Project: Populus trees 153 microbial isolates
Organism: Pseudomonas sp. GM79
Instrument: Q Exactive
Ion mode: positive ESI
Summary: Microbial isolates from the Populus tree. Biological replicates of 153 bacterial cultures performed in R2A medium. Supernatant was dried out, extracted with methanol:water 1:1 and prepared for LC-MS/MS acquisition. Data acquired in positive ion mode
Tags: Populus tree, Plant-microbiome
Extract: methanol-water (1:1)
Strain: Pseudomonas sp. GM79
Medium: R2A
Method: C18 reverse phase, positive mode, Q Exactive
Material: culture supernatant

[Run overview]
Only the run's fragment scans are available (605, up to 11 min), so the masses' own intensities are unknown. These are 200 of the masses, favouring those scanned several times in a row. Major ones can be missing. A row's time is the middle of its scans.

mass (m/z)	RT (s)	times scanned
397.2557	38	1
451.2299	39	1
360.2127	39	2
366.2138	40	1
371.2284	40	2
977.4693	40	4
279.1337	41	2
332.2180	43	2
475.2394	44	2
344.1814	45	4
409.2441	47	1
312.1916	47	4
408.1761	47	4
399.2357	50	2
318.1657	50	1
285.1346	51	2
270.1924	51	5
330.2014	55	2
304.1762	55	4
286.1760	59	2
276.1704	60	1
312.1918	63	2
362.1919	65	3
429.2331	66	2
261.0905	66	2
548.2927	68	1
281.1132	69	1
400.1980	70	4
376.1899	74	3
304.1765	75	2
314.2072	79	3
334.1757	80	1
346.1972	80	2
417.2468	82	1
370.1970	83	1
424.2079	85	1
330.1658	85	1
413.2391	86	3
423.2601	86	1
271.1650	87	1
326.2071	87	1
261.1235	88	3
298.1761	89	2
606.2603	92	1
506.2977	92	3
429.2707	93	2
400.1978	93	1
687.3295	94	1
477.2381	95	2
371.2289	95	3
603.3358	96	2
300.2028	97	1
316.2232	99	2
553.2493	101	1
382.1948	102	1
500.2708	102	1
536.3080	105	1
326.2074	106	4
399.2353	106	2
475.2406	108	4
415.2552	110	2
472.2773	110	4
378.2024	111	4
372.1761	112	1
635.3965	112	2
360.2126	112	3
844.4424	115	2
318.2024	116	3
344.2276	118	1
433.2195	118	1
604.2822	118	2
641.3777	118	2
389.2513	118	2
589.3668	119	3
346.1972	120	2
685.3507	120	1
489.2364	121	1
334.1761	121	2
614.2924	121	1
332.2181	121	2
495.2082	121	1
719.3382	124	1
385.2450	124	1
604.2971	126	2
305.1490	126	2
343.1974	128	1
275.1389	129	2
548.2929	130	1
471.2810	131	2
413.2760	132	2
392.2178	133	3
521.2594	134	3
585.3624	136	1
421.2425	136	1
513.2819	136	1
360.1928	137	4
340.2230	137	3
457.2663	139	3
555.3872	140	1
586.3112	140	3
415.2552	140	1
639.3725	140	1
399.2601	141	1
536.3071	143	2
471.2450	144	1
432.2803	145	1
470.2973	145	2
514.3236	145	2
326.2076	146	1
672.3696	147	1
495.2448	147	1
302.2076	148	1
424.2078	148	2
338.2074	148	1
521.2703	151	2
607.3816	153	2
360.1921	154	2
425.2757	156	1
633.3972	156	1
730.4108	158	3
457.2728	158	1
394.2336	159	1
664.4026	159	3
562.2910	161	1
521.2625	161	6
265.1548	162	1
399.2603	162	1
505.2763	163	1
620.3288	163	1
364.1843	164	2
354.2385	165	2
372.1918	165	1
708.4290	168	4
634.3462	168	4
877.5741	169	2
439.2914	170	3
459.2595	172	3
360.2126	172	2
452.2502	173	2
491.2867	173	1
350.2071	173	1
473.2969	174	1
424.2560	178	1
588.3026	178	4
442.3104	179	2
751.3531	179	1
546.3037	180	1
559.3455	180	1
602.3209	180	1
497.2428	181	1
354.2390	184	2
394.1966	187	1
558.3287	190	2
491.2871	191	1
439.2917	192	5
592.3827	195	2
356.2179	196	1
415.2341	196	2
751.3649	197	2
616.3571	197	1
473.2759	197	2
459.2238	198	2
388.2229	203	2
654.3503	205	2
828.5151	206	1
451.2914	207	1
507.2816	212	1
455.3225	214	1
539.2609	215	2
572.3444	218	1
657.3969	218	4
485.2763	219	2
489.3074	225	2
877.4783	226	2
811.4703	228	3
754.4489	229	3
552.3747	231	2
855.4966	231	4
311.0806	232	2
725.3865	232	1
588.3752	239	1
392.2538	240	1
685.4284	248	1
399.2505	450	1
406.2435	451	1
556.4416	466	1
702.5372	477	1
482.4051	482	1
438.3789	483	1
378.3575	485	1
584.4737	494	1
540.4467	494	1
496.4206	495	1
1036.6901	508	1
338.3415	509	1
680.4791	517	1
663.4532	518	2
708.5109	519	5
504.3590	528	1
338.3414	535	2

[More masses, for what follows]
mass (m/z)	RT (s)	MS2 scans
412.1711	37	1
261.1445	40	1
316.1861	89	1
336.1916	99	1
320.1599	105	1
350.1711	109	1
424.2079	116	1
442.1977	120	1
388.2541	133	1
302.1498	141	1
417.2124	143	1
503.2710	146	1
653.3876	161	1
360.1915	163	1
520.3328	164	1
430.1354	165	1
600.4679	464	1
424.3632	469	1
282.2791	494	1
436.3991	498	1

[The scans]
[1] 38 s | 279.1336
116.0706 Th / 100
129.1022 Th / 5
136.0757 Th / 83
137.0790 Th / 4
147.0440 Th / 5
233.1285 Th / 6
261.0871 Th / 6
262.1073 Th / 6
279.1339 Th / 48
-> C14H18N2O4, seen as [M+H]+. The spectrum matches tyrosyl-proline, NC(Cc1ccc(O)cc1)C(=O)N1CCCC1C(=O)O (MSI level 2).
Peak assignments:
  116.0706: C5H10NO2+ (piece *N1CCCC1C(=O)O)
  136.0757: C8H10NO+ tyrosine immonium
  147.0440: C9H7O2+
  262.1073: C14H16NO4+
  279.1339: C14H19N2O4+ (precursor)

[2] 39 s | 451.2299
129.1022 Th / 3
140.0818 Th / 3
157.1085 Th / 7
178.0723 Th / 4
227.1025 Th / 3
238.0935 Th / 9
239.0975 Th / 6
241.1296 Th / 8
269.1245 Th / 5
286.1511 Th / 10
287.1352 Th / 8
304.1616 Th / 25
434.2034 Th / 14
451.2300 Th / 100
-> [M+H]+ of C20H30N6O6; a weak lead is Arg-Glu-Phe, NC(N)=NCCCC(N)C(=O)NC(CCC(=O)O)C(=O)NC(Cc1ccccc1)C(=O)O or something close to it. Confidence 0.52.
Candidates for C20H30N6O6 [M+H]+, with the chance of each:
  Arg-Glu-Phe, NC(N)=NCCCC(N)C(=O)NC(CCC(=O)O)C(=O)NC(Cc1ccccc1)C(=O)O: 22%
  something else: 78%
Peak assignments:
  140.0818: C6H10N3O+
  157.1085: C6H13N4O+
  178.0723: C7H8N5O+
  227.1025: C10H15N2O4+
  238.0935: C9H12N5O3+
  241.1296: C10H17N4O3+
  269.1245: C11H17N4O4+
  286.1511: C11H20N5O4+
  287.1352: C11H19N4O5+
  304.1616: C11H22N5O5+
  434.2034: C20H28N5O6+
  451.2300: C20H31N6O6+ (precursor)

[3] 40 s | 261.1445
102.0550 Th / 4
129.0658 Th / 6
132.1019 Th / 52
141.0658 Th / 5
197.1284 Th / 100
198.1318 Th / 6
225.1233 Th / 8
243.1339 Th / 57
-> [M+H]+ of C11H20N2O5; a weak lead is Glu-Leu, CC(C)CC(NC(=O)C(N)CCC(=O)O)C(=O)O or something close to it. Confidence 0.50. Class: Carboxylic acids and derivatives.
Candidates for C11H20N2O5 [M+H]+, with the chance of each:
  Glu-Leu, CC(C)CC(NC(=O)C(N)CCC(=O)O)C(=O)O: 34%
  glutamylisoleucine, CCC(C)C(NC(=O)C(N)CCC(=O)O)C(=O)O: 5%
  something else: 61%
Peak assignments:
  102.0550: C4H8NO2+
  129.0658: C5H9N2O2+
  132.1019: C6H14NO2+
  141.0658: C6H9N2O2+
  197.1284: C10H17N2O2+
  225.1233: C11H17N2O3+
  243.1339: C11H19N2O4+

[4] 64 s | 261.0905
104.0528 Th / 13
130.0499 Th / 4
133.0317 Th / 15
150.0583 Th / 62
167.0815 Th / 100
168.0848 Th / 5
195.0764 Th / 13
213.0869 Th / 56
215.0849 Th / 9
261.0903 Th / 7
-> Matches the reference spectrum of PyroGlu-Met. Formula C10H16N2O4S, ion [M+H]+, structure CSCCC(NC(=O)C1CCC(=O)N1)C(=O)O. Regioisomers cannot be ruled out by MS2.
Peak assignments:
  104.0528: C4H10NS+
  130.0499: C5H8NO3+
  133.0317: C5H9O2S+ (piece *C(CCSC)C(=O)O)
  150.0583: C5H12NO2S+ (piece *NC(CCSC)C(=O)O)
  167.0815: C8H11N2O2+
  195.0764: C9H11N2O3+
  213.0869: C9H13N2O4+
  215.0849: C9H15N2O2S+
  261.0903: C10H17N2O4S+ (precursor)

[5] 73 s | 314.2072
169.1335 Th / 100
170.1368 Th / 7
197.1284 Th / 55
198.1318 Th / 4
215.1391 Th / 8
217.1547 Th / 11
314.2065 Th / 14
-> Likely Pro-Val-Val, CC(C)C(NC(=O)C(NC(=O)C1CCCN1)C(C)C)C(=O)O or a close isomer (C15H27N3O4, [M+H]+). Confidence 0.79. Class: Polypeptides.
Peak assignments:
  169.1335: C9H17N2O+
  197.1284: C10H17N2O2+
  215.1391: C10H19N2O3+
  217.1547: C10H21N2O3+
  314.2065: C15H28N3O4+ (precursor)

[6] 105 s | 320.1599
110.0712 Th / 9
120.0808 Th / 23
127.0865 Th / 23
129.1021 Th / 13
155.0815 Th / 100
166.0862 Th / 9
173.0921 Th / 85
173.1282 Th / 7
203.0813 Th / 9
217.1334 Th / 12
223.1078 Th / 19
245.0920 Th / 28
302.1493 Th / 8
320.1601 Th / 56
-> [M+H]+ of C16H21N3O4; a weak lead is Pro-Gly-Phe, O=C(CNC(=O)C1CCCN1)NC(Cc1ccccc1)C(=O)O or something close to it. Confidence 0.53. Class: Polypeptides.
Peak assignments:
  110.0712: C5H8N3+
  120.0808: C8H10N+
  127.0865: C6H11N2O+
  155.0815: C7H11N2O2+
  166.0862: C9H12NO2+
  173.0921: C7H13N2O3+
  173.1282: C8H17N2O2+
  203.0813: C11H11N2O2+
  217.1334: C13H17N2O+
  223.1078: C11H15N2O3+
  245.0920: C13H13N2O3+
  302.1493: C16H20N3O3+
  320.1601: C16H22N3O4+ (precursor)

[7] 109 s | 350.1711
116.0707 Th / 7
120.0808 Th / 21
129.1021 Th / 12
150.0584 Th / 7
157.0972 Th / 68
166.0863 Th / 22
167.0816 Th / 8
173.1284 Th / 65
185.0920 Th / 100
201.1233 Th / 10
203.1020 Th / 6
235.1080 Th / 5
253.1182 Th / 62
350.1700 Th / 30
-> [M+H]+ of C17H23N3O5; a weak lead is Pro-Ser-Phe, O=C(O)C(Cc1ccccc1)NC(=O)C(CO)NC(=O)C1CCCN1 or something close to it. Confidence 0.52. Class: Polypeptides.
Candidates for C17H23N3O5 [M+H]+, with the chance of each:
  Pro-Ser-Phe, O=C(O)C(Cc1ccccc1)NC(=O)C(CO)NC(=O)C1CCCN1: 35%
  something else: 65%
Peak assignments:
  116.0707: C5H10NO2+
  120.0808: C8H10N+
  157.0972: C7H13N2O2+
  166.0863: C9H12NO2+
  167.0816: C8H11N2O2+
  173.1284: C8H17N2O2+
  185.0920: C8H13N2O3+
  201.1233: C9H17N2O3+
  203.1020: C8H15N2O4+
  235.1080: C12H15N2O3+
  253.1182: C12H17N2O4+
  350.1700: C17H24N3O5+ (precursor)

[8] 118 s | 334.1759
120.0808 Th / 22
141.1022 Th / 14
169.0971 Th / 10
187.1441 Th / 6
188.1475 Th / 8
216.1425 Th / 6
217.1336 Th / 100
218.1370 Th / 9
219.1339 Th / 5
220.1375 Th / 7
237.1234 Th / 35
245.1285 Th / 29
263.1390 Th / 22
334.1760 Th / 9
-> [M+H]+ of C17H23N3O4; a weak lead is Pro-Phe-Ala, CC(NC(=O)C(Cc1ccccc1)NC(=O)C1CCCN1)C(=O)O or something close to it. Confidence 0.52. Class: Polypeptides.
Candidates for C17H23N3O4 [M+H]+, with the chance of each:
  Pro-Phe-Ala, CC(NC(=O)C(Cc1ccccc1)NC(=O)C1CCCN1)C(=O)O: 37%
  something else: 63%
Peak assignments:
  120.0808: C8H10N+
  141.1022: C7H13N2O+
  169.0971: C8H13N2O2+
  187.1441: C9H19N2O2+
  217.1336: C13H17N2O+
  219.1339: C9H19N2O4+
  237.1234: C12H17N2O3+
  245.1285: C14H17N2O2+
  263.1390: C14H19N2O3+
  334.1760: C17H24N3O4+ (precursor)

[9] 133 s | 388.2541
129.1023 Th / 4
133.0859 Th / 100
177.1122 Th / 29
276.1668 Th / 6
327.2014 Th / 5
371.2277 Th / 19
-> C16H34O9, seen as [M+NH4]+; assigned to Octaethylene glycol, OCCOCCOCCOCCOCCOCCOCCOCCO. Confidence 0.91.
Candidates for C16H34O9 [M+NH4]+, with the chance of each:
  Octaethylene glycol, OCCOCCOCCOCCOCCOCCOCCOCCO: 91%
  something else: 9%
Peak assignments:
  133.0859: C6H13O3+ (piece *CCOCCOCCO)
  177.1122: C8H17O4+ (piece *CCOCCOCCOCCO)
  327.2014: C14H31O8+ (piece *OCCOCCOCCOCCOCCOCCOCCO)
  371.2277: C16H35O9+

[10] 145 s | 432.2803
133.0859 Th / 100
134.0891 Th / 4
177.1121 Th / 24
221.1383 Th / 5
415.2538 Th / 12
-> C18H38O10, seen as [M+NH4]+; assigned to Nonaethylene glycol, OCCOCCOCCOCCOCCOCCOCCOCCOCCO. Confidence 0.92. Class: Organooxygen compounds.
Candidates for C18H38O10 [M+NH4]+, with the chance of each:
  Nonaethylene glycol, OCCOCCOCCOCCOCCOCCOCCOCCOCCO: 92%
  something else: 8%
Peak assignments:
  133.0859: C6H13O3+ (piece *CCOCCOCCO)
  177.1121: C8H17O4+ (piece *CCOCCOCCOCCO)
  221.1383: C10H21O5+ (piece *CCOCCOCCOCCOCCO)
  415.2538: C18H39O10+

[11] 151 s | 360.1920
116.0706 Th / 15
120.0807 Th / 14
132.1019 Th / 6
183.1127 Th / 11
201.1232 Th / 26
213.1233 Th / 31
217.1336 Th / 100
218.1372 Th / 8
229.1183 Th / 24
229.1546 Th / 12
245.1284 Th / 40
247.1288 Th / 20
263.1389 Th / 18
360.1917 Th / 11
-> Likely Phe-Pro-Pro, NC(Cc1ccccc1)C(=O)N1CCCC1C(=O)N1CCCC1C(=O)O or a close isomer (C19H25N3O4, [M+H]+). Confidence 0.74. Class: Polypeptides.
Peak assignments:
  116.0706: C5H10NO2+
  120.0807: C8H10N+
  132.1019: C6H14NO2+
  183.1127: C9H15N2O2+
  201.1232: C9H17N2O3+
  213.1233: C10H17N2O3+
  217.1336: C13H17N2O+
  229.1183: C10H17N2O4+
  229.1546: C11H21N2O3+
  245.1284: C14H17N2O2+
  263.1389: C14H19N2O3+
  360.1917: C19H26N3O4+ (precursor)

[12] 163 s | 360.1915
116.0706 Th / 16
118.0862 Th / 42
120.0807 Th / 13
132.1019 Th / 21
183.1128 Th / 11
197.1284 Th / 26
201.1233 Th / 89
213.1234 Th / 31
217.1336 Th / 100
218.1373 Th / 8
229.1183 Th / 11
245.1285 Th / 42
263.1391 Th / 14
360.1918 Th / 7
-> [M+H]+ of C19H25N3O4; a weak lead is Pro-Phe-Pro, O=C(NC(Cc1ccccc1)C(=O)N1CCCC1C(=O)O)C1CCCN1 or something close to it. Confidence 0.51. Class: Polypeptides.
Candidates for C19H25N3O4 [M+H]+, with the chance of each:
  Pro-Phe-Pro, O=C(NC(Cc1ccccc1)C(=O)N1CCCC1C(=O)O)C1CCCN1: 28%
  Phe-Pro-Pro, NC(Cc1ccccc1)C(=O)N1CCCC1C(=O)N1CCCC1C(=O)O: 22%
  something else: 50%
Peak assignments:
  116.0706: C5H10NO2+
  118.0862: C5H12NO2+
  120.0807: C8H10N+
  132.1019: C6H14NO2+
  183.1128: C9H15N2O2+
  197.1284: C10H17N2O2+
  201.1233: C9H17N2O3+
  213.1234: C10H17N2O3+
  217.1336: C13H17N2O+
  229.1183: C10H17N2O4+
  245.1285: C14H17N2O2+
  263.1391: C14H19N2O3+
  360.1918: C19H26N3O4+ (precursor)

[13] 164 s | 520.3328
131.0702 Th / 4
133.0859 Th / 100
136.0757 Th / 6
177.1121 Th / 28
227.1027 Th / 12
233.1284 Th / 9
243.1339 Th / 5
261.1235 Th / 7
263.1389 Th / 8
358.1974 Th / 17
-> Likely undecaethylene glycol, OCCOCCOCCOCCOCCOCCOCCOCCOCCOCCOCCO or a close isomer (C22H46O12, [M+NH4]+). Confidence 0.78. Class: Organooxygen compounds.
Candidates for C22H46O12 [M+NH4]+, with the chance of each:
  undecaethylene glycol, OCCOCCOCCOCCOCCOCCOCCOCCOCCOCCOCCO: 39%
  something else: 61%
Peak assignments:
  131.0702: C6H11O3+
  133.0859: C6H13O3+
  177.1121: C8H17O4+

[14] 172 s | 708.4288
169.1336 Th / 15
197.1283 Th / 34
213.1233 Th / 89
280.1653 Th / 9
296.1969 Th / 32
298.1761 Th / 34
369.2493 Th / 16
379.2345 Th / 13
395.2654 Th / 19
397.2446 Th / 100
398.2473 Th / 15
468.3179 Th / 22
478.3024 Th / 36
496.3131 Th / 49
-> Likely CC(C)C(NC(=O)C(NC(=O)C1CCCN1C(=O)C(N)C(C)O)C(C)C)C(=O)NC(C(=O)N1CCCC1C(=O)N1CCCC1C(=O)O)C(C)C or a close isomer (C34H57N7O9, [M+H]+). Confidence 0.80.
Peak assignments:
  169.1336: C9H17N2O+
  197.1283: C10H17N2O2+
  213.1233: C10H17N2O3+
  280.1653: C14H22N3O3+
  296.1969: C15H26N3O3+
  298.1761: C14H24N3O4+
  496.3131: C24H42N5O6+

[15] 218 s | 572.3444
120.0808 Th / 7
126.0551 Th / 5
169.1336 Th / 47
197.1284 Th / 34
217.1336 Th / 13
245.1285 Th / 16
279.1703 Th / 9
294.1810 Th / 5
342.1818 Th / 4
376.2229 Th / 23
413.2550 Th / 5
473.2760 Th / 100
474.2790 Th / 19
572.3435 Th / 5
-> [M+H]+ of C30H45N5O6; a weak lead is CC(C)CC(NC(=O)C(Cc1ccccc1)NC(=O)C1CCCN1C(=O)C1CCCN1C(=O)C(N)C(C)C)C(=O)O or something close to it. Confidence 0.57. Class: Polypeptides.
Peak assignments:
  120.0808: C8H10N+
  126.0551: C6H8NO2+
  169.1336: C9H17N2O+
  197.1284: C10H17N2O2+
  217.1336: C13H17N2O+
  245.1285: C14H17N2O2+
  279.1703: C15H23N2O3+
  294.1810: C15H24N3O3+
  342.1818: C19H24N3O3+
  376.2229: C20H30N3O4+
  413.2550: C23H33N4O3+
  473.2760: C25H37N4O5+
  572.3435: C30H46N5O6+ (precursor)

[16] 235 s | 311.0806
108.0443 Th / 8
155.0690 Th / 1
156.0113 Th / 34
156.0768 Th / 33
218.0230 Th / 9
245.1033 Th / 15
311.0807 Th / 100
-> Sulfadimethoxine, C12H14N4O4S, [M+H]+, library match (level 2). SMILES COc1cc(NS(=O)(=O)c2ccc(N)cc2)nc(OC)n1.
Peak assignments:
  108.0443: C6H6NO+
  156.0113: C6H6NO2S+ (piece *S(=O)(=O)c1ccc(N)cc1)
  156.0768: C6H10N3O2+ (piece *Nc1cc(OC)nc(OC)n1)
  218.0230: C6H8N3O4S+ (piece *S(=O)(=O)Nc1cc(OC)nc(OC)n1)
  245.1033: C12H13N4O2+
  311.0807: C12H15N4O4S+ (precursor)

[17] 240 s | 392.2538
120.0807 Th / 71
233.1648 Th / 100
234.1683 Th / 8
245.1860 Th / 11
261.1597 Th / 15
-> [M+H]+ of C21H33N3O4; a weak lead is Phe-Leu-Leu, CC(C)CC(NC(=O)C(CC(C)C)NC(=O)C(N)Cc1ccccc1)C(=O)O or something close to it. Confidence 0.53. Class: Polypeptides.
Candidates for C21H33N3O4 [M+H]+, with the chance of each:
  Phe-Leu-Leu, CC(C)CC(NC(=O)C(CC(C)C)NC(=O)C(N)Cc1ccccc1)C(=O)O: 34%
  Phe-Leu-Ile, CCC(C)C(NC(=O)C(CC(C)C)NC(=O)C(N)Cc1ccccc1)C(=O)O: 14%
  Phe-Ile-Leu, CCC(C)C(NC(=O)C(N)Cc1ccccc1)C(=O)NC(CC(C)C)C(=O)O: 8%
  Phe-Ile-Ile, CCC(C)C(NC(=O)C(NC(=O)C(N)Cc1ccccc1)C(C)CC)C(=O)O: 5%
  something else: 39%
Peak assignments:
  120.0807: C8H10N+
  233.1648: C14H21N2O+
  245.1860: C12H25N2O3+
  261.1597: C15H21N2O2+

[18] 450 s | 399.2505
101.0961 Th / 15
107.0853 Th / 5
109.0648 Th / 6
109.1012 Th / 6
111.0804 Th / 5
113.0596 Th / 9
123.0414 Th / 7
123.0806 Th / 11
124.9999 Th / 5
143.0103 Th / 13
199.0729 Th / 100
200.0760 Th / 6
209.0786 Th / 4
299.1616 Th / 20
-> [M+H]+ of C18H39O7P, probably Tri(butoxyethyl)phosphate, CCCCOCCOP(=O)(OCCOCCCC)OCCOCCCC. Confidence 0.90. Class: Organic phosphoric acids and derivatives.
Candidates for C18H39O7P [M+H]+, with the chance of each:
  Tri(butoxyethyl)phosphate, CCCCOCCOP(=O)(OCCOCCCC)OCCOCCCC: 90%
  something else: 10%
Peak assignments:
  101.0961: C6H13O+ (piece *CCOCCCC)
  107.0853: C8H11+
  109.0648: C7H9O+
  109.1012: C8H13+
  111.0804: C7H11O+
  113.0596: C6H9O2+
  123.0806: C8H11O+
  124.9999: C2H6O4P+
  143.0103: C2H8O5P+
  199.0729: C6H16O5P+
  299.1616: C12H28O6P+ (piece *OP(=O)(OCCOCCCC)OCCOCCCC)

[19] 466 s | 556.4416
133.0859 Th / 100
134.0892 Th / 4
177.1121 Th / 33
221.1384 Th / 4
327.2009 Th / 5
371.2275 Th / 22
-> [M+NH4]+ of C28H58O9; a weak lead is Octaethylene glycol monododecyl ether, CCCCCCCCCCCCOCCOCCOCCOCCOCCOCCOCCOCCO or something close to it. Confidence 0.68.
Peak assignments:
  133.0859: C6H13O3+
  177.1121: C8H17O4+
  221.1384: C10H21O5+
  327.2009: C14H31O8+
  371.2275: C16H35O9+

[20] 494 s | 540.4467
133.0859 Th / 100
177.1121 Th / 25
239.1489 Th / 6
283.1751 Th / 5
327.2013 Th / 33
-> [M+NH4]+ of C28H58O8; a weak lead is CCCCCCCCCCCCCCOCCOCCOCCOCCOCCOCCOCCO or something close to it. Confidence 0.51. Class: Organooxygen compounds.
Peak assignments:
  239.1489: C10H23O6+
  283.1751: C12H27O7+
  327.2013: C14H31O8+

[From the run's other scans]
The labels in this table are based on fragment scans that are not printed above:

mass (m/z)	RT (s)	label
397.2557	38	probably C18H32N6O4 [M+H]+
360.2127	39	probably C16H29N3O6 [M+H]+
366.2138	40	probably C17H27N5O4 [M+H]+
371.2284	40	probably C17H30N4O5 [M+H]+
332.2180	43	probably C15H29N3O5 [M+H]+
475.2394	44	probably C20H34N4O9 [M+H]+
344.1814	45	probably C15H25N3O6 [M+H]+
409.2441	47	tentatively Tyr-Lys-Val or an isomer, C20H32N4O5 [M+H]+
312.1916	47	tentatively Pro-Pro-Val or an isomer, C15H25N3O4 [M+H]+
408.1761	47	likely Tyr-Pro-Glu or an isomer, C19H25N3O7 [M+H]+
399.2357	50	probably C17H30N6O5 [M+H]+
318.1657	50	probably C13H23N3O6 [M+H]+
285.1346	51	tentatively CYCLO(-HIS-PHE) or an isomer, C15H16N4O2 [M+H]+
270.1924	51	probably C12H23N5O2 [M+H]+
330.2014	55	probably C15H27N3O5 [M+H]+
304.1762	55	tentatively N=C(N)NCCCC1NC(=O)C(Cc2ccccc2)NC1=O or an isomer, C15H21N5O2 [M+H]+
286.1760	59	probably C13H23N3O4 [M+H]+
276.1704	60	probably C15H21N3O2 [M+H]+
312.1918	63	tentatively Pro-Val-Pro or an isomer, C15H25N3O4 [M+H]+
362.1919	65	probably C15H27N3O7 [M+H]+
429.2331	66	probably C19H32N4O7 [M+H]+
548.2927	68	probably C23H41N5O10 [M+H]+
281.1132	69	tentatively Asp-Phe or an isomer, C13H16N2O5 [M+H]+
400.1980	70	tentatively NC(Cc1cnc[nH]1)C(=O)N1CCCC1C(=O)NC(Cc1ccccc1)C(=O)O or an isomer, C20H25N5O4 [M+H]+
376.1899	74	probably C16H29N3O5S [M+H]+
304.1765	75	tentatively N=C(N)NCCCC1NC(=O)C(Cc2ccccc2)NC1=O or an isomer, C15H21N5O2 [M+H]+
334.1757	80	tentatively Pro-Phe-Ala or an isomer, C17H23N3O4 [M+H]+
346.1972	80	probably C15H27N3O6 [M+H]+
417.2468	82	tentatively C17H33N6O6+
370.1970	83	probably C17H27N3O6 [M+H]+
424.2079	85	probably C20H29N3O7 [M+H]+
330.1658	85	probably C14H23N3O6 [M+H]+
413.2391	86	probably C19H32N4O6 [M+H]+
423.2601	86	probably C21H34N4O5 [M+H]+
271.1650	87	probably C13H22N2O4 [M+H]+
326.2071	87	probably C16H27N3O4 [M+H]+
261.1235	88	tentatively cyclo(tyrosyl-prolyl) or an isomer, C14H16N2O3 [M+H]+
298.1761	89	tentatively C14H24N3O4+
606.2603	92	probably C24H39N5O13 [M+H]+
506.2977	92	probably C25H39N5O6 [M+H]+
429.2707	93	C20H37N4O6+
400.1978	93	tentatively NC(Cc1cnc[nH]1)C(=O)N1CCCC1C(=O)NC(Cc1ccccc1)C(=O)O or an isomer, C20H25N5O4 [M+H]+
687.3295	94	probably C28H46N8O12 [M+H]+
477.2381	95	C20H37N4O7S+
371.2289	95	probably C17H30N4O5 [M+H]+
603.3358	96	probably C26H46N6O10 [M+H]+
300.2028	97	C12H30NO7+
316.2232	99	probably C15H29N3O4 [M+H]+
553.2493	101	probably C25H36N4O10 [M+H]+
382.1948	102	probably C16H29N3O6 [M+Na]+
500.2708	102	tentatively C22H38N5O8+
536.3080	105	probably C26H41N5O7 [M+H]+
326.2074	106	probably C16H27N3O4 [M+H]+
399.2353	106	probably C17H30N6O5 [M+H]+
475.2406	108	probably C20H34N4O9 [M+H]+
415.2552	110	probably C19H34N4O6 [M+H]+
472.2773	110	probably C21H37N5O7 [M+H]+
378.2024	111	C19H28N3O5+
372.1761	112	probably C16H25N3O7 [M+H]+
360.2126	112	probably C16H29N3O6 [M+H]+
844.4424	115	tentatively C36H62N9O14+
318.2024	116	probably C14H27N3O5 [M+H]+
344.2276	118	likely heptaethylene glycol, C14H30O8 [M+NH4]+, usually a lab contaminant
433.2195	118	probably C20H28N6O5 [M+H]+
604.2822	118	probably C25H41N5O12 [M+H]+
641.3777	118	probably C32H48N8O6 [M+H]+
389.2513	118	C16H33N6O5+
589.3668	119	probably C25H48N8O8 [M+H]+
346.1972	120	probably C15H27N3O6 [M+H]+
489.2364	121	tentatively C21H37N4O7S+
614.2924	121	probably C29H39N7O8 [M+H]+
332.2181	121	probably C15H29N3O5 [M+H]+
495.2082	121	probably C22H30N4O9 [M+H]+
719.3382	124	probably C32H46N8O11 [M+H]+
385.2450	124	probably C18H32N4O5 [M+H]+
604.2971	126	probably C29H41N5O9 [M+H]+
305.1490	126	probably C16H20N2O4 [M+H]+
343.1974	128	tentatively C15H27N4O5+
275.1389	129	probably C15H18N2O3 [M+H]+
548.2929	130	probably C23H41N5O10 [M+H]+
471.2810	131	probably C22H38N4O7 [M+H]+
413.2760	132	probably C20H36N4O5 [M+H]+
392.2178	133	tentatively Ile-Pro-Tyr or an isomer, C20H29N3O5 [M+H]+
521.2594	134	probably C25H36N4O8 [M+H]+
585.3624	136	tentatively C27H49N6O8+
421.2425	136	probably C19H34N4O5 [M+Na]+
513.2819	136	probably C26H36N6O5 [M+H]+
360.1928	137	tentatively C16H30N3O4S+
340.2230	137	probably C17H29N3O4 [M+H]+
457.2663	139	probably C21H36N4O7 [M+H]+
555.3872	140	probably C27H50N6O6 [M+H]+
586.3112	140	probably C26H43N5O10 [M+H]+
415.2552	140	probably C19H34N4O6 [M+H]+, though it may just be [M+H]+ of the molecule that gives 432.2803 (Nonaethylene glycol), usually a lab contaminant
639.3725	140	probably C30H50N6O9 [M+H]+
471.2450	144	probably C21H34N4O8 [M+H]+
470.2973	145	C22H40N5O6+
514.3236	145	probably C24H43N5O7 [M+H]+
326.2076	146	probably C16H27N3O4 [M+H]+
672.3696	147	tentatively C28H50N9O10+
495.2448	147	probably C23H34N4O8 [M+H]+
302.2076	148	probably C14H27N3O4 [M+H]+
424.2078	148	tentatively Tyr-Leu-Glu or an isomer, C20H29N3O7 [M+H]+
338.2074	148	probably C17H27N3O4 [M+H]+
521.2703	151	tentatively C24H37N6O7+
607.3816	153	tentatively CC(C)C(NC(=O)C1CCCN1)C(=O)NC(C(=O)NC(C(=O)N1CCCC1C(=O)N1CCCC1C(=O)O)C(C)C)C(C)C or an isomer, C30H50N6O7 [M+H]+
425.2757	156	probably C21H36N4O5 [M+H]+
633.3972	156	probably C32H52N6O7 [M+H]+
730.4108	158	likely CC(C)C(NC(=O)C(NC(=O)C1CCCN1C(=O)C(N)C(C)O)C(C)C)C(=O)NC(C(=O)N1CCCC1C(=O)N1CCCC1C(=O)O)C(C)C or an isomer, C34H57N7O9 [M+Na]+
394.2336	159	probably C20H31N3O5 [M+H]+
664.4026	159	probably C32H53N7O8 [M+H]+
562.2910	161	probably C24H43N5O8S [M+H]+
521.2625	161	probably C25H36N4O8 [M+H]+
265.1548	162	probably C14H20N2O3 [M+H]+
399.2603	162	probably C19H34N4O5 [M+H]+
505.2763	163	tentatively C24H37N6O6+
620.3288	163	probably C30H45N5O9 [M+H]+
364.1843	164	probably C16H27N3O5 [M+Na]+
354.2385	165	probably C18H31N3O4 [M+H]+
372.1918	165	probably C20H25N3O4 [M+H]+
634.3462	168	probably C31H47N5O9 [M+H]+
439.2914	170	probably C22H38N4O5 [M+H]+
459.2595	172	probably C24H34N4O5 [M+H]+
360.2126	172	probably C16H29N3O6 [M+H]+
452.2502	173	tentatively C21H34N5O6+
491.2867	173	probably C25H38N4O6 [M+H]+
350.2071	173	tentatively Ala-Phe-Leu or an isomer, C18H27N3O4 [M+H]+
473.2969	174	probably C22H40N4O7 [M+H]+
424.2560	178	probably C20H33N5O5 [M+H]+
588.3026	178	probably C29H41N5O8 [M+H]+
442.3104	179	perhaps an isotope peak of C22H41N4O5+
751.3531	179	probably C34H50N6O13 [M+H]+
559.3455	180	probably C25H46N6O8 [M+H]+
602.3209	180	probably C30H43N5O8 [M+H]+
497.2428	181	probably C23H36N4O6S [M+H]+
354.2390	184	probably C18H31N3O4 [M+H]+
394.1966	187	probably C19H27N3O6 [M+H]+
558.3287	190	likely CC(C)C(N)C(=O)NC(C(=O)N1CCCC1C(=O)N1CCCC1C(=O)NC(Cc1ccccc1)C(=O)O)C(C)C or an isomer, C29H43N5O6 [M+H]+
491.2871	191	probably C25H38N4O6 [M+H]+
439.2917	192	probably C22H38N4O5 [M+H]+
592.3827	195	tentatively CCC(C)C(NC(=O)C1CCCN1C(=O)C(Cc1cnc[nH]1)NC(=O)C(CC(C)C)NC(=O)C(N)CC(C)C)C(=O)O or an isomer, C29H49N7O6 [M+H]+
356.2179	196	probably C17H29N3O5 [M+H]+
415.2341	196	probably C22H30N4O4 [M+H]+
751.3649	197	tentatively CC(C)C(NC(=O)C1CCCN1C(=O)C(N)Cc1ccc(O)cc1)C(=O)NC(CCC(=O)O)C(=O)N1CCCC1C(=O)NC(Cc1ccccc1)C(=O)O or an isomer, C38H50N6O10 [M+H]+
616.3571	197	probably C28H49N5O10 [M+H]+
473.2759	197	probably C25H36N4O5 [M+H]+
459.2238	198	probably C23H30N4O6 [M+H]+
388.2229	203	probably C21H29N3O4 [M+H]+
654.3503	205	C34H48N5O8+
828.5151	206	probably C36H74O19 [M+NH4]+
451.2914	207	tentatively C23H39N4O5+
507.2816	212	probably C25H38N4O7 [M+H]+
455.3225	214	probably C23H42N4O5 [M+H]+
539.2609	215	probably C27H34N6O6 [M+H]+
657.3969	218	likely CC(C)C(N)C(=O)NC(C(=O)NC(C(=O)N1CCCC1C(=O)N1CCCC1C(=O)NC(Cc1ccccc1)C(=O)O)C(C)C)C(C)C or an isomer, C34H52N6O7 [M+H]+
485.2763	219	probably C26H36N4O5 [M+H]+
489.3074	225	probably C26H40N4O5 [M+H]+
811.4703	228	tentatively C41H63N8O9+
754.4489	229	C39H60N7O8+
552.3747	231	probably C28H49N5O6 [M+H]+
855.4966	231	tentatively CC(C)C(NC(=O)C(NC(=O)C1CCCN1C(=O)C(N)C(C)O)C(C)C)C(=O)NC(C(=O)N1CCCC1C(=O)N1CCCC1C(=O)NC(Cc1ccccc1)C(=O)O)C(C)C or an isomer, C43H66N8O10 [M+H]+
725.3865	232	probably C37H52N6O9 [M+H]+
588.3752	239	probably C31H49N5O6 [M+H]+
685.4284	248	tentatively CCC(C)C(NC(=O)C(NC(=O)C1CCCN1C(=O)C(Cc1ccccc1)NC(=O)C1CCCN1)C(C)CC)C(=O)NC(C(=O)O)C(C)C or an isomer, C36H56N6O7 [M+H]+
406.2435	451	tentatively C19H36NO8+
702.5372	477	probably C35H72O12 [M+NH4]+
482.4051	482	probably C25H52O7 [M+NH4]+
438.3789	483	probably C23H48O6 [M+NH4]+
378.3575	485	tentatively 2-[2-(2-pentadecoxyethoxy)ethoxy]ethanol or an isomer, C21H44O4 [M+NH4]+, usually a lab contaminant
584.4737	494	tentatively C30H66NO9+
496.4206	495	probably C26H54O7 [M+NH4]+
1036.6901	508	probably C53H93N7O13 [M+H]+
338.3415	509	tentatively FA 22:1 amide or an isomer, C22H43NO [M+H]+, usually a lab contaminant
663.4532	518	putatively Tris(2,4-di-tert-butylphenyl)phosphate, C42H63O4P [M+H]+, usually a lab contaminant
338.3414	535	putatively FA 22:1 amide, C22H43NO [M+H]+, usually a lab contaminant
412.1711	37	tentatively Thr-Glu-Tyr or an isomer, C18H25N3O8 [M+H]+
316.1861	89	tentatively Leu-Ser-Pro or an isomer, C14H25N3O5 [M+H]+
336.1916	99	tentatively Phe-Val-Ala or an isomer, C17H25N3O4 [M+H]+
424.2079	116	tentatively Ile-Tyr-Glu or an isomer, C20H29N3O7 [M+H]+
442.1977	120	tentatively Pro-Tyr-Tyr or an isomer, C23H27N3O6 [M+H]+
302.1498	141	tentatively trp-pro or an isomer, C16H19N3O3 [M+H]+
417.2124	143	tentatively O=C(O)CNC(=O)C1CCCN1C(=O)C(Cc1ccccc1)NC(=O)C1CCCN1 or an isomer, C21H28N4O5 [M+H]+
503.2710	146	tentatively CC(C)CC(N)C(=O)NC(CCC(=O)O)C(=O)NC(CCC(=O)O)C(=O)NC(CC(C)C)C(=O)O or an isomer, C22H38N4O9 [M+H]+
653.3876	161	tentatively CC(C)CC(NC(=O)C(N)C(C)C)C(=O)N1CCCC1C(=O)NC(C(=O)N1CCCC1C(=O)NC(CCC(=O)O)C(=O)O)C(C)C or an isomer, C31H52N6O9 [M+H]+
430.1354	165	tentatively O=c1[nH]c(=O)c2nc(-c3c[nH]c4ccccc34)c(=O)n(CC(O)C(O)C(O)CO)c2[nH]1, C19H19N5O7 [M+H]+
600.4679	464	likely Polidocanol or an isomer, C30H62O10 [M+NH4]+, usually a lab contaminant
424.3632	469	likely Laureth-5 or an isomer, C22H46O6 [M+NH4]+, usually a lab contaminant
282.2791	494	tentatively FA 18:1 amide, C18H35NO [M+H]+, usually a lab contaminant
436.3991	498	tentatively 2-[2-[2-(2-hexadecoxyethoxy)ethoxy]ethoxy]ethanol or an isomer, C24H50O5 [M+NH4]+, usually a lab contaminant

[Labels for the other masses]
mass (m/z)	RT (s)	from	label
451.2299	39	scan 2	tentatively Arg-Glu-Phe or an isomer, C20H30N6O6 [M+H]+
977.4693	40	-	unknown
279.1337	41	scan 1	putatively tyrosyl-proline, C14H18N2O4 [M+H]+
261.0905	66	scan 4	putatively PyroGlu-Met, C10H16N2O4S [M+H]+
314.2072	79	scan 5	likely Pro-Val-Val or an isomer, C15H27N3O4 [M+H]+
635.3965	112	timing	probably [2M+H]+ of the molecule that gives 318.2024 (C14H27N3O5)
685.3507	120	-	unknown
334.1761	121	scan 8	tentatively Pro-Phe-Ala or an isomer, C17H23N3O4 [M+H]+
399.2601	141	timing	probably [M+H]+ of the molecule that gives 421.2425 (C19H34N4O5)
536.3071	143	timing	probably [M+Na]+ of the molecule that gives 514.3236 (C24H43N5O7)
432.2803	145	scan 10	Nonaethylene glycol, C18H38O10 [M+NH4]+, usually a lab contaminant
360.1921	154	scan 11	likely Phe-Pro-Pro or an isomer, C19H25N3O4 [M+H]+
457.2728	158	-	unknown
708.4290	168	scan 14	likely CC(C)C(NC(=O)C(NC(=O)C1CCCN1C(=O)C(N)C(C)O)C(C)C)C(=O)NC(C(=O)N1CCCC1C(=O)N1CCCC1C(=O)O)C(C)C or an isomer, C34H57N7O9 [M+H]+
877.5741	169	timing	probably [2M+H]+ of the molecule that gives 439.2914 (C22H38N4O5)
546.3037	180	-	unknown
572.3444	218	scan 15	tentatively CC(C)CC(NC(=O)C(Cc1ccccc1)NC(=O)C1CCCN1C(=O)C1CCCN1C(=O)C(N)C(C)C)C(=O)O or an isomer, C30H45N5O6 [M+H]+
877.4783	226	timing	probably [M+Na]+ of the molecule that gives 855.4966 (C43H66N8O10)
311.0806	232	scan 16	putatively Sulfadimethoxine, C12H14N4O4S [M+H]+, often an added standard
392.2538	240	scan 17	tentatively Phe-Leu-Leu or an isomer, C21H33N3O4 [M+H]+
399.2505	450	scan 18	likely Tri(butoxyethyl)phosphate, C18H39O7P [M+H]+, usually a lab contaminant
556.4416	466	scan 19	tentatively Octaethylene glycol monododecyl ether or an isomer, C28H58O9 [M+NH4]+, usually a lab contaminant
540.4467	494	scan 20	tentatively CCCCCCCCCCCCCCOCCOCCOCCOCCOCCOCCOCCO or an isomer, C28H58O8 [M+NH4]+, usually a lab contaminant
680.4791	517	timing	probably [M+NH4]+ of the molecule that gives 663.4532 (putatively Tris(2,4-di-tert-butylphenyl)phosphate), usually a lab contaminant
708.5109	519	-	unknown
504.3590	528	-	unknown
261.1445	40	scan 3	tentatively Glu-Leu or an isomer, C11H20N2O5 [M+H]+
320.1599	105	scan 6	tentatively Pro-Gly-Phe or an isomer, C16H21N3O4 [M+H]+
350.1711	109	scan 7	tentatively Pro-Ser-Phe or an isomer, C17H23N3O5 [M+H]+
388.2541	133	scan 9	Octaethylene glycol, C16H34O9 [M+NH4]+, usually a lab contaminant
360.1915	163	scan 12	tentatively Pro-Phe-Pro or an isomer, C19H25N3O4 [M+H]+
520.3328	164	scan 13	likely undecaethylene glycol or an isomer, C22H46O12 [M+NH4]+, usually a lab contaminant

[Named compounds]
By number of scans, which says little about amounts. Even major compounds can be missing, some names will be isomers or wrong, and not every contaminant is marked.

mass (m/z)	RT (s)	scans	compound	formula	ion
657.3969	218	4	likely CC(C)C(N)C(=O)NC(C(=O)NC(C(=O)N1CCCC1C(=O)N1CCCC1C(=O)NC(Cc1ccccc1)C(=O)O)C(C)C)C(C)C or an isomer	C34H52N6O7	[M+H]+
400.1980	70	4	tentatively NC(Cc1cnc[nH]1)C(=O)N1CCCC1C(=O)NC(Cc1ccccc1)C(=O)O or an isomer	C20H25N5O4	[M+H]+
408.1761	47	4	likely Tyr-Pro-Glu or an isomer	C19H25N3O7	[M+H]+
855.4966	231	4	tentatively CC(C)C(NC(=O)C(NC(=O)C1CCCN1C(=O)C(N)C(C)O)C(C)C)C(=O)NC(C(=O)N1CCCC1C(=O)N1CCCC1C(=O)NC(Cc1ccccc1)C(=O)O)C(C)C or an isomer	C43H66N8O10	[M+H]+
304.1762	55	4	tentatively N=C(N)NCCCC1NC(=O)C(Cc2ccccc2)NC1=O or an isomer	C15H21N5O2	[M+H]+
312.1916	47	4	tentatively Pro-Pro-Val or an isomer	C15H25N3O4	[M+H]+
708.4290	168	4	likely CC(C)C(NC(=O)C(NC(=O)C1CCCN1C(=O)C(N)C(C)O)C(C)C)C(=O)NC(C(=O)N1CCCC1C(=O)N1CCCC1C(=O)O)C(C)C or an isomer	C34H57N7O9	[M+H]+
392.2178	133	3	tentatively Ile-Pro-Tyr or an isomer	C20H29N3O5	[M+H]+
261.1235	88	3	tentatively cyclo(tyrosyl-prolyl) or an isomer	C14H16N2O3	[M+H]+
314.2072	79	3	likely Pro-Val-Val or an isomer	C15H27N3O4	[M+H]+
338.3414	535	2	putatively FA 22:1 amide, usually a lab contaminant	C22H43NO	[M+H]+
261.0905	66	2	putatively PyroGlu-Met	C10H16N2O4S	[M+H]+
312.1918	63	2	tentatively Pro-Val-Pro or an isomer	C15H25N3O4	[M+H]+
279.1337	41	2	putatively tyrosyl-proline	C14H18N2O4	[M+H]+
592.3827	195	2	tentatively CCC(C)C(NC(=O)C1CCCN1C(=O)C(Cc1cnc[nH]1)NC(=O)C(CC(C)C)NC(=O)C(N)CC(C)C)C(=O)O or an isomer	C29H49N7O6	[M+H]+
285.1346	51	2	tentatively CYCLO(-HIS-PHE) or an isomer	C15H16N4O2	[M+H]+
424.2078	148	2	tentatively Tyr-Leu-Glu or an isomer	C20H29N3O7	[M+H]+
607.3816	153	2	tentatively CC(C)C(NC(=O)C1CCCN1)C(=O)NC(C(=O)NC(C(=O)N1CCCC1C(=O)N1CCCC1C(=O)O)C(C)C)C(C)C or an isomer	C30H50N6O7	[M+H]+
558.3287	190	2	likely CC(C)C(N)C(=O)NC(C(=O)N1CCCC1C(=O)N1CCCC1C(=O)NC(Cc1ccccc1)C(=O)O)C(C)C or an isomer	C29H43N5O6	[M+H]+
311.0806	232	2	putatively Sulfadimethoxine, often an added standard	C12H14N4O4S	[M+H]+
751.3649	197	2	tentatively CC(C)C(NC(=O)C1CCCN1C(=O)C(N)Cc1ccc(O)cc1)C(=O)NC(CCC(=O)O)C(=O)N1CCCC1C(=O)NC(Cc1ccccc1)C(=O)O or an isomer	C38H50N6O10	[M+H]+
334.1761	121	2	tentatively Pro-Phe-Ala or an isomer	C17H23N3O4	[M+H]+
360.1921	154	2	likely Phe-Pro-Pro or an isomer	C19H25N3O4	[M+H]+
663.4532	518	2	putatively Tris(2,4-di-tert-butylphenyl)phosphate, usually a lab contaminant	C42H63O4P	[M+H]+
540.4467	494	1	tentatively CCCCCCCCCCCCCCOCCOCCOCCOCCOCCOCCOCCO or an isomer, usually a lab contaminant	C28H58O8	[M+NH4]+
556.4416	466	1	tentatively Octaethylene glycol monododecyl ether or an isomer, usually a lab contaminant	C28H58O9	[M+NH4]+
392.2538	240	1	tentatively Phe-Leu-Leu or an isomer	C21H33N3O4	[M+H]+
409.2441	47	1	tentatively Tyr-Lys-Val or an isomer	C20H32N4O5	[M+H]+
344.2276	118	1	likely heptaethylene glycol, usually a lab contaminant	C14H30O8	[M+NH4]+
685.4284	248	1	tentatively CCC(C)C(NC(=O)C(NC(=O)C1CCCN1C(=O)C(Cc1ccccc1)NC(=O)C1CCCN1)C(C)CC)C(=O)NC(C(=O)O)C(C)C or an isomer	C36H56N6O7	[M+H]+
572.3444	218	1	tentatively CC(C)CC(NC(=O)C(Cc1ccccc1)NC(=O)C1CCCN1C(=O)C1CCCN1C(=O)C(N)C(C)C)C(=O)O or an isomer	C30H45N5O6	[M+H]+
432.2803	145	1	Nonaethylene glycol, usually a lab contaminant	C18H38O10	[M+NH4]+
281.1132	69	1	tentatively Asp-Phe or an isomer	C13H16N2O5	[M+H]+
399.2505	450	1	likely Tri(butoxyethyl)phosphate, usually a lab contaminant	C18H39O7P	[M+H]+
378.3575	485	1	tentatively 2-[2-(2-pentadecoxyethoxy)ethoxy]ethanol or an isomer, usually a lab contaminant	C21H44O4	[M+NH4]+
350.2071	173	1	tentatively Ala-Phe-Leu or an isomer	C18H27N3O4	[M+H]+
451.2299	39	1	tentatively Arg-Glu-Phe or an isomer	C20H30N6O6	[M+H]+
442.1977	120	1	tentatively Pro-Tyr-Tyr or an isomer	C23H27N3O6	[M+H]+
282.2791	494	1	tentatively FA 18:1 amide, usually a lab contaminant	C18H35NO	[M+H]+
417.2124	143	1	tentatively O=C(O)CNC(=O)C1CCCN1C(=O)C(Cc1ccccc1)NC(=O)C1CCCN1 or an isomer	C21H28N4O5	[M+H]+
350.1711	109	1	tentatively Pro-Ser-Phe or an isomer	C17H23N3O5	[M+H]+
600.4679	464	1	likely Polidocanol or an isomer, usually a lab contaminant	C30H62O10	[M+NH4]+
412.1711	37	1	tentatively Thr-Glu-Tyr or an isomer	C18H25N3O8	[M+H]+
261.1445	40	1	tentatively Glu-Leu or an isomer	C11H20N2O5	[M+H]+
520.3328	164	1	likely undecaethylene glycol or an isomer, usually a lab contaminant	C22H46O12	[M+NH4]+
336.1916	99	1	tentatively Phe-Val-Ala or an isomer	C17H25N3O4	[M+H]+
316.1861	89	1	tentatively Leu-Ser-Pro or an isomer	C14H25N3O5	[M+H]+
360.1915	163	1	tentatively Pro-Phe-Pro or an isomer	C19H25N3O4	[M+H]+
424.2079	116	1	tentatively Ile-Tyr-Glu or an isomer	C20H29N3O7	[M+H]+
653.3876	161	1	tentatively CC(C)CC(NC(=O)C(N)C(C)C)C(=O)N1CCCC1C(=O)NC(C(=O)N1CCCC1C(=O)NC(CCC(=O)O)C(=O)O)C(C)C or an isomer	C31H52N6O9	[M+H]+
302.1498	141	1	tentatively trp-pro or an isomer	C16H19N3O3	[M+H]+
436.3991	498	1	tentatively 2-[2-[2-(2-hexadecoxyethoxy)ethoxy]ethoxy]ethanol or an isomer, usually a lab contaminant	C24H50O5	[M+NH4]+
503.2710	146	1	tentatively CC(C)CC(N)C(=O)NC(CCC(=O)O)C(=O)NC(CCC(=O)O)C(=O)NC(CC(C)C)C(=O)O or an isomer	C22H38N4O9	[M+H]+
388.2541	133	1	Octaethylene glycol, usually a lab contaminant	C16H34O9	[M+NH4]+
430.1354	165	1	tentatively O=c1[nH]c(=O)c2nc(-c3c[nH]c4ccccc34)c(=O)n(CC(O)C(O)C(O)CO)c2[nH]1	C19H19N5O7	[M+H]+
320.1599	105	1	tentatively Pro-Gly-Phe or an isomer	C16H21N3O4	[M+H]+
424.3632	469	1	likely Laureth-5 or an isomer, usually a lab contaminant	C22H46O6	[M+NH4]+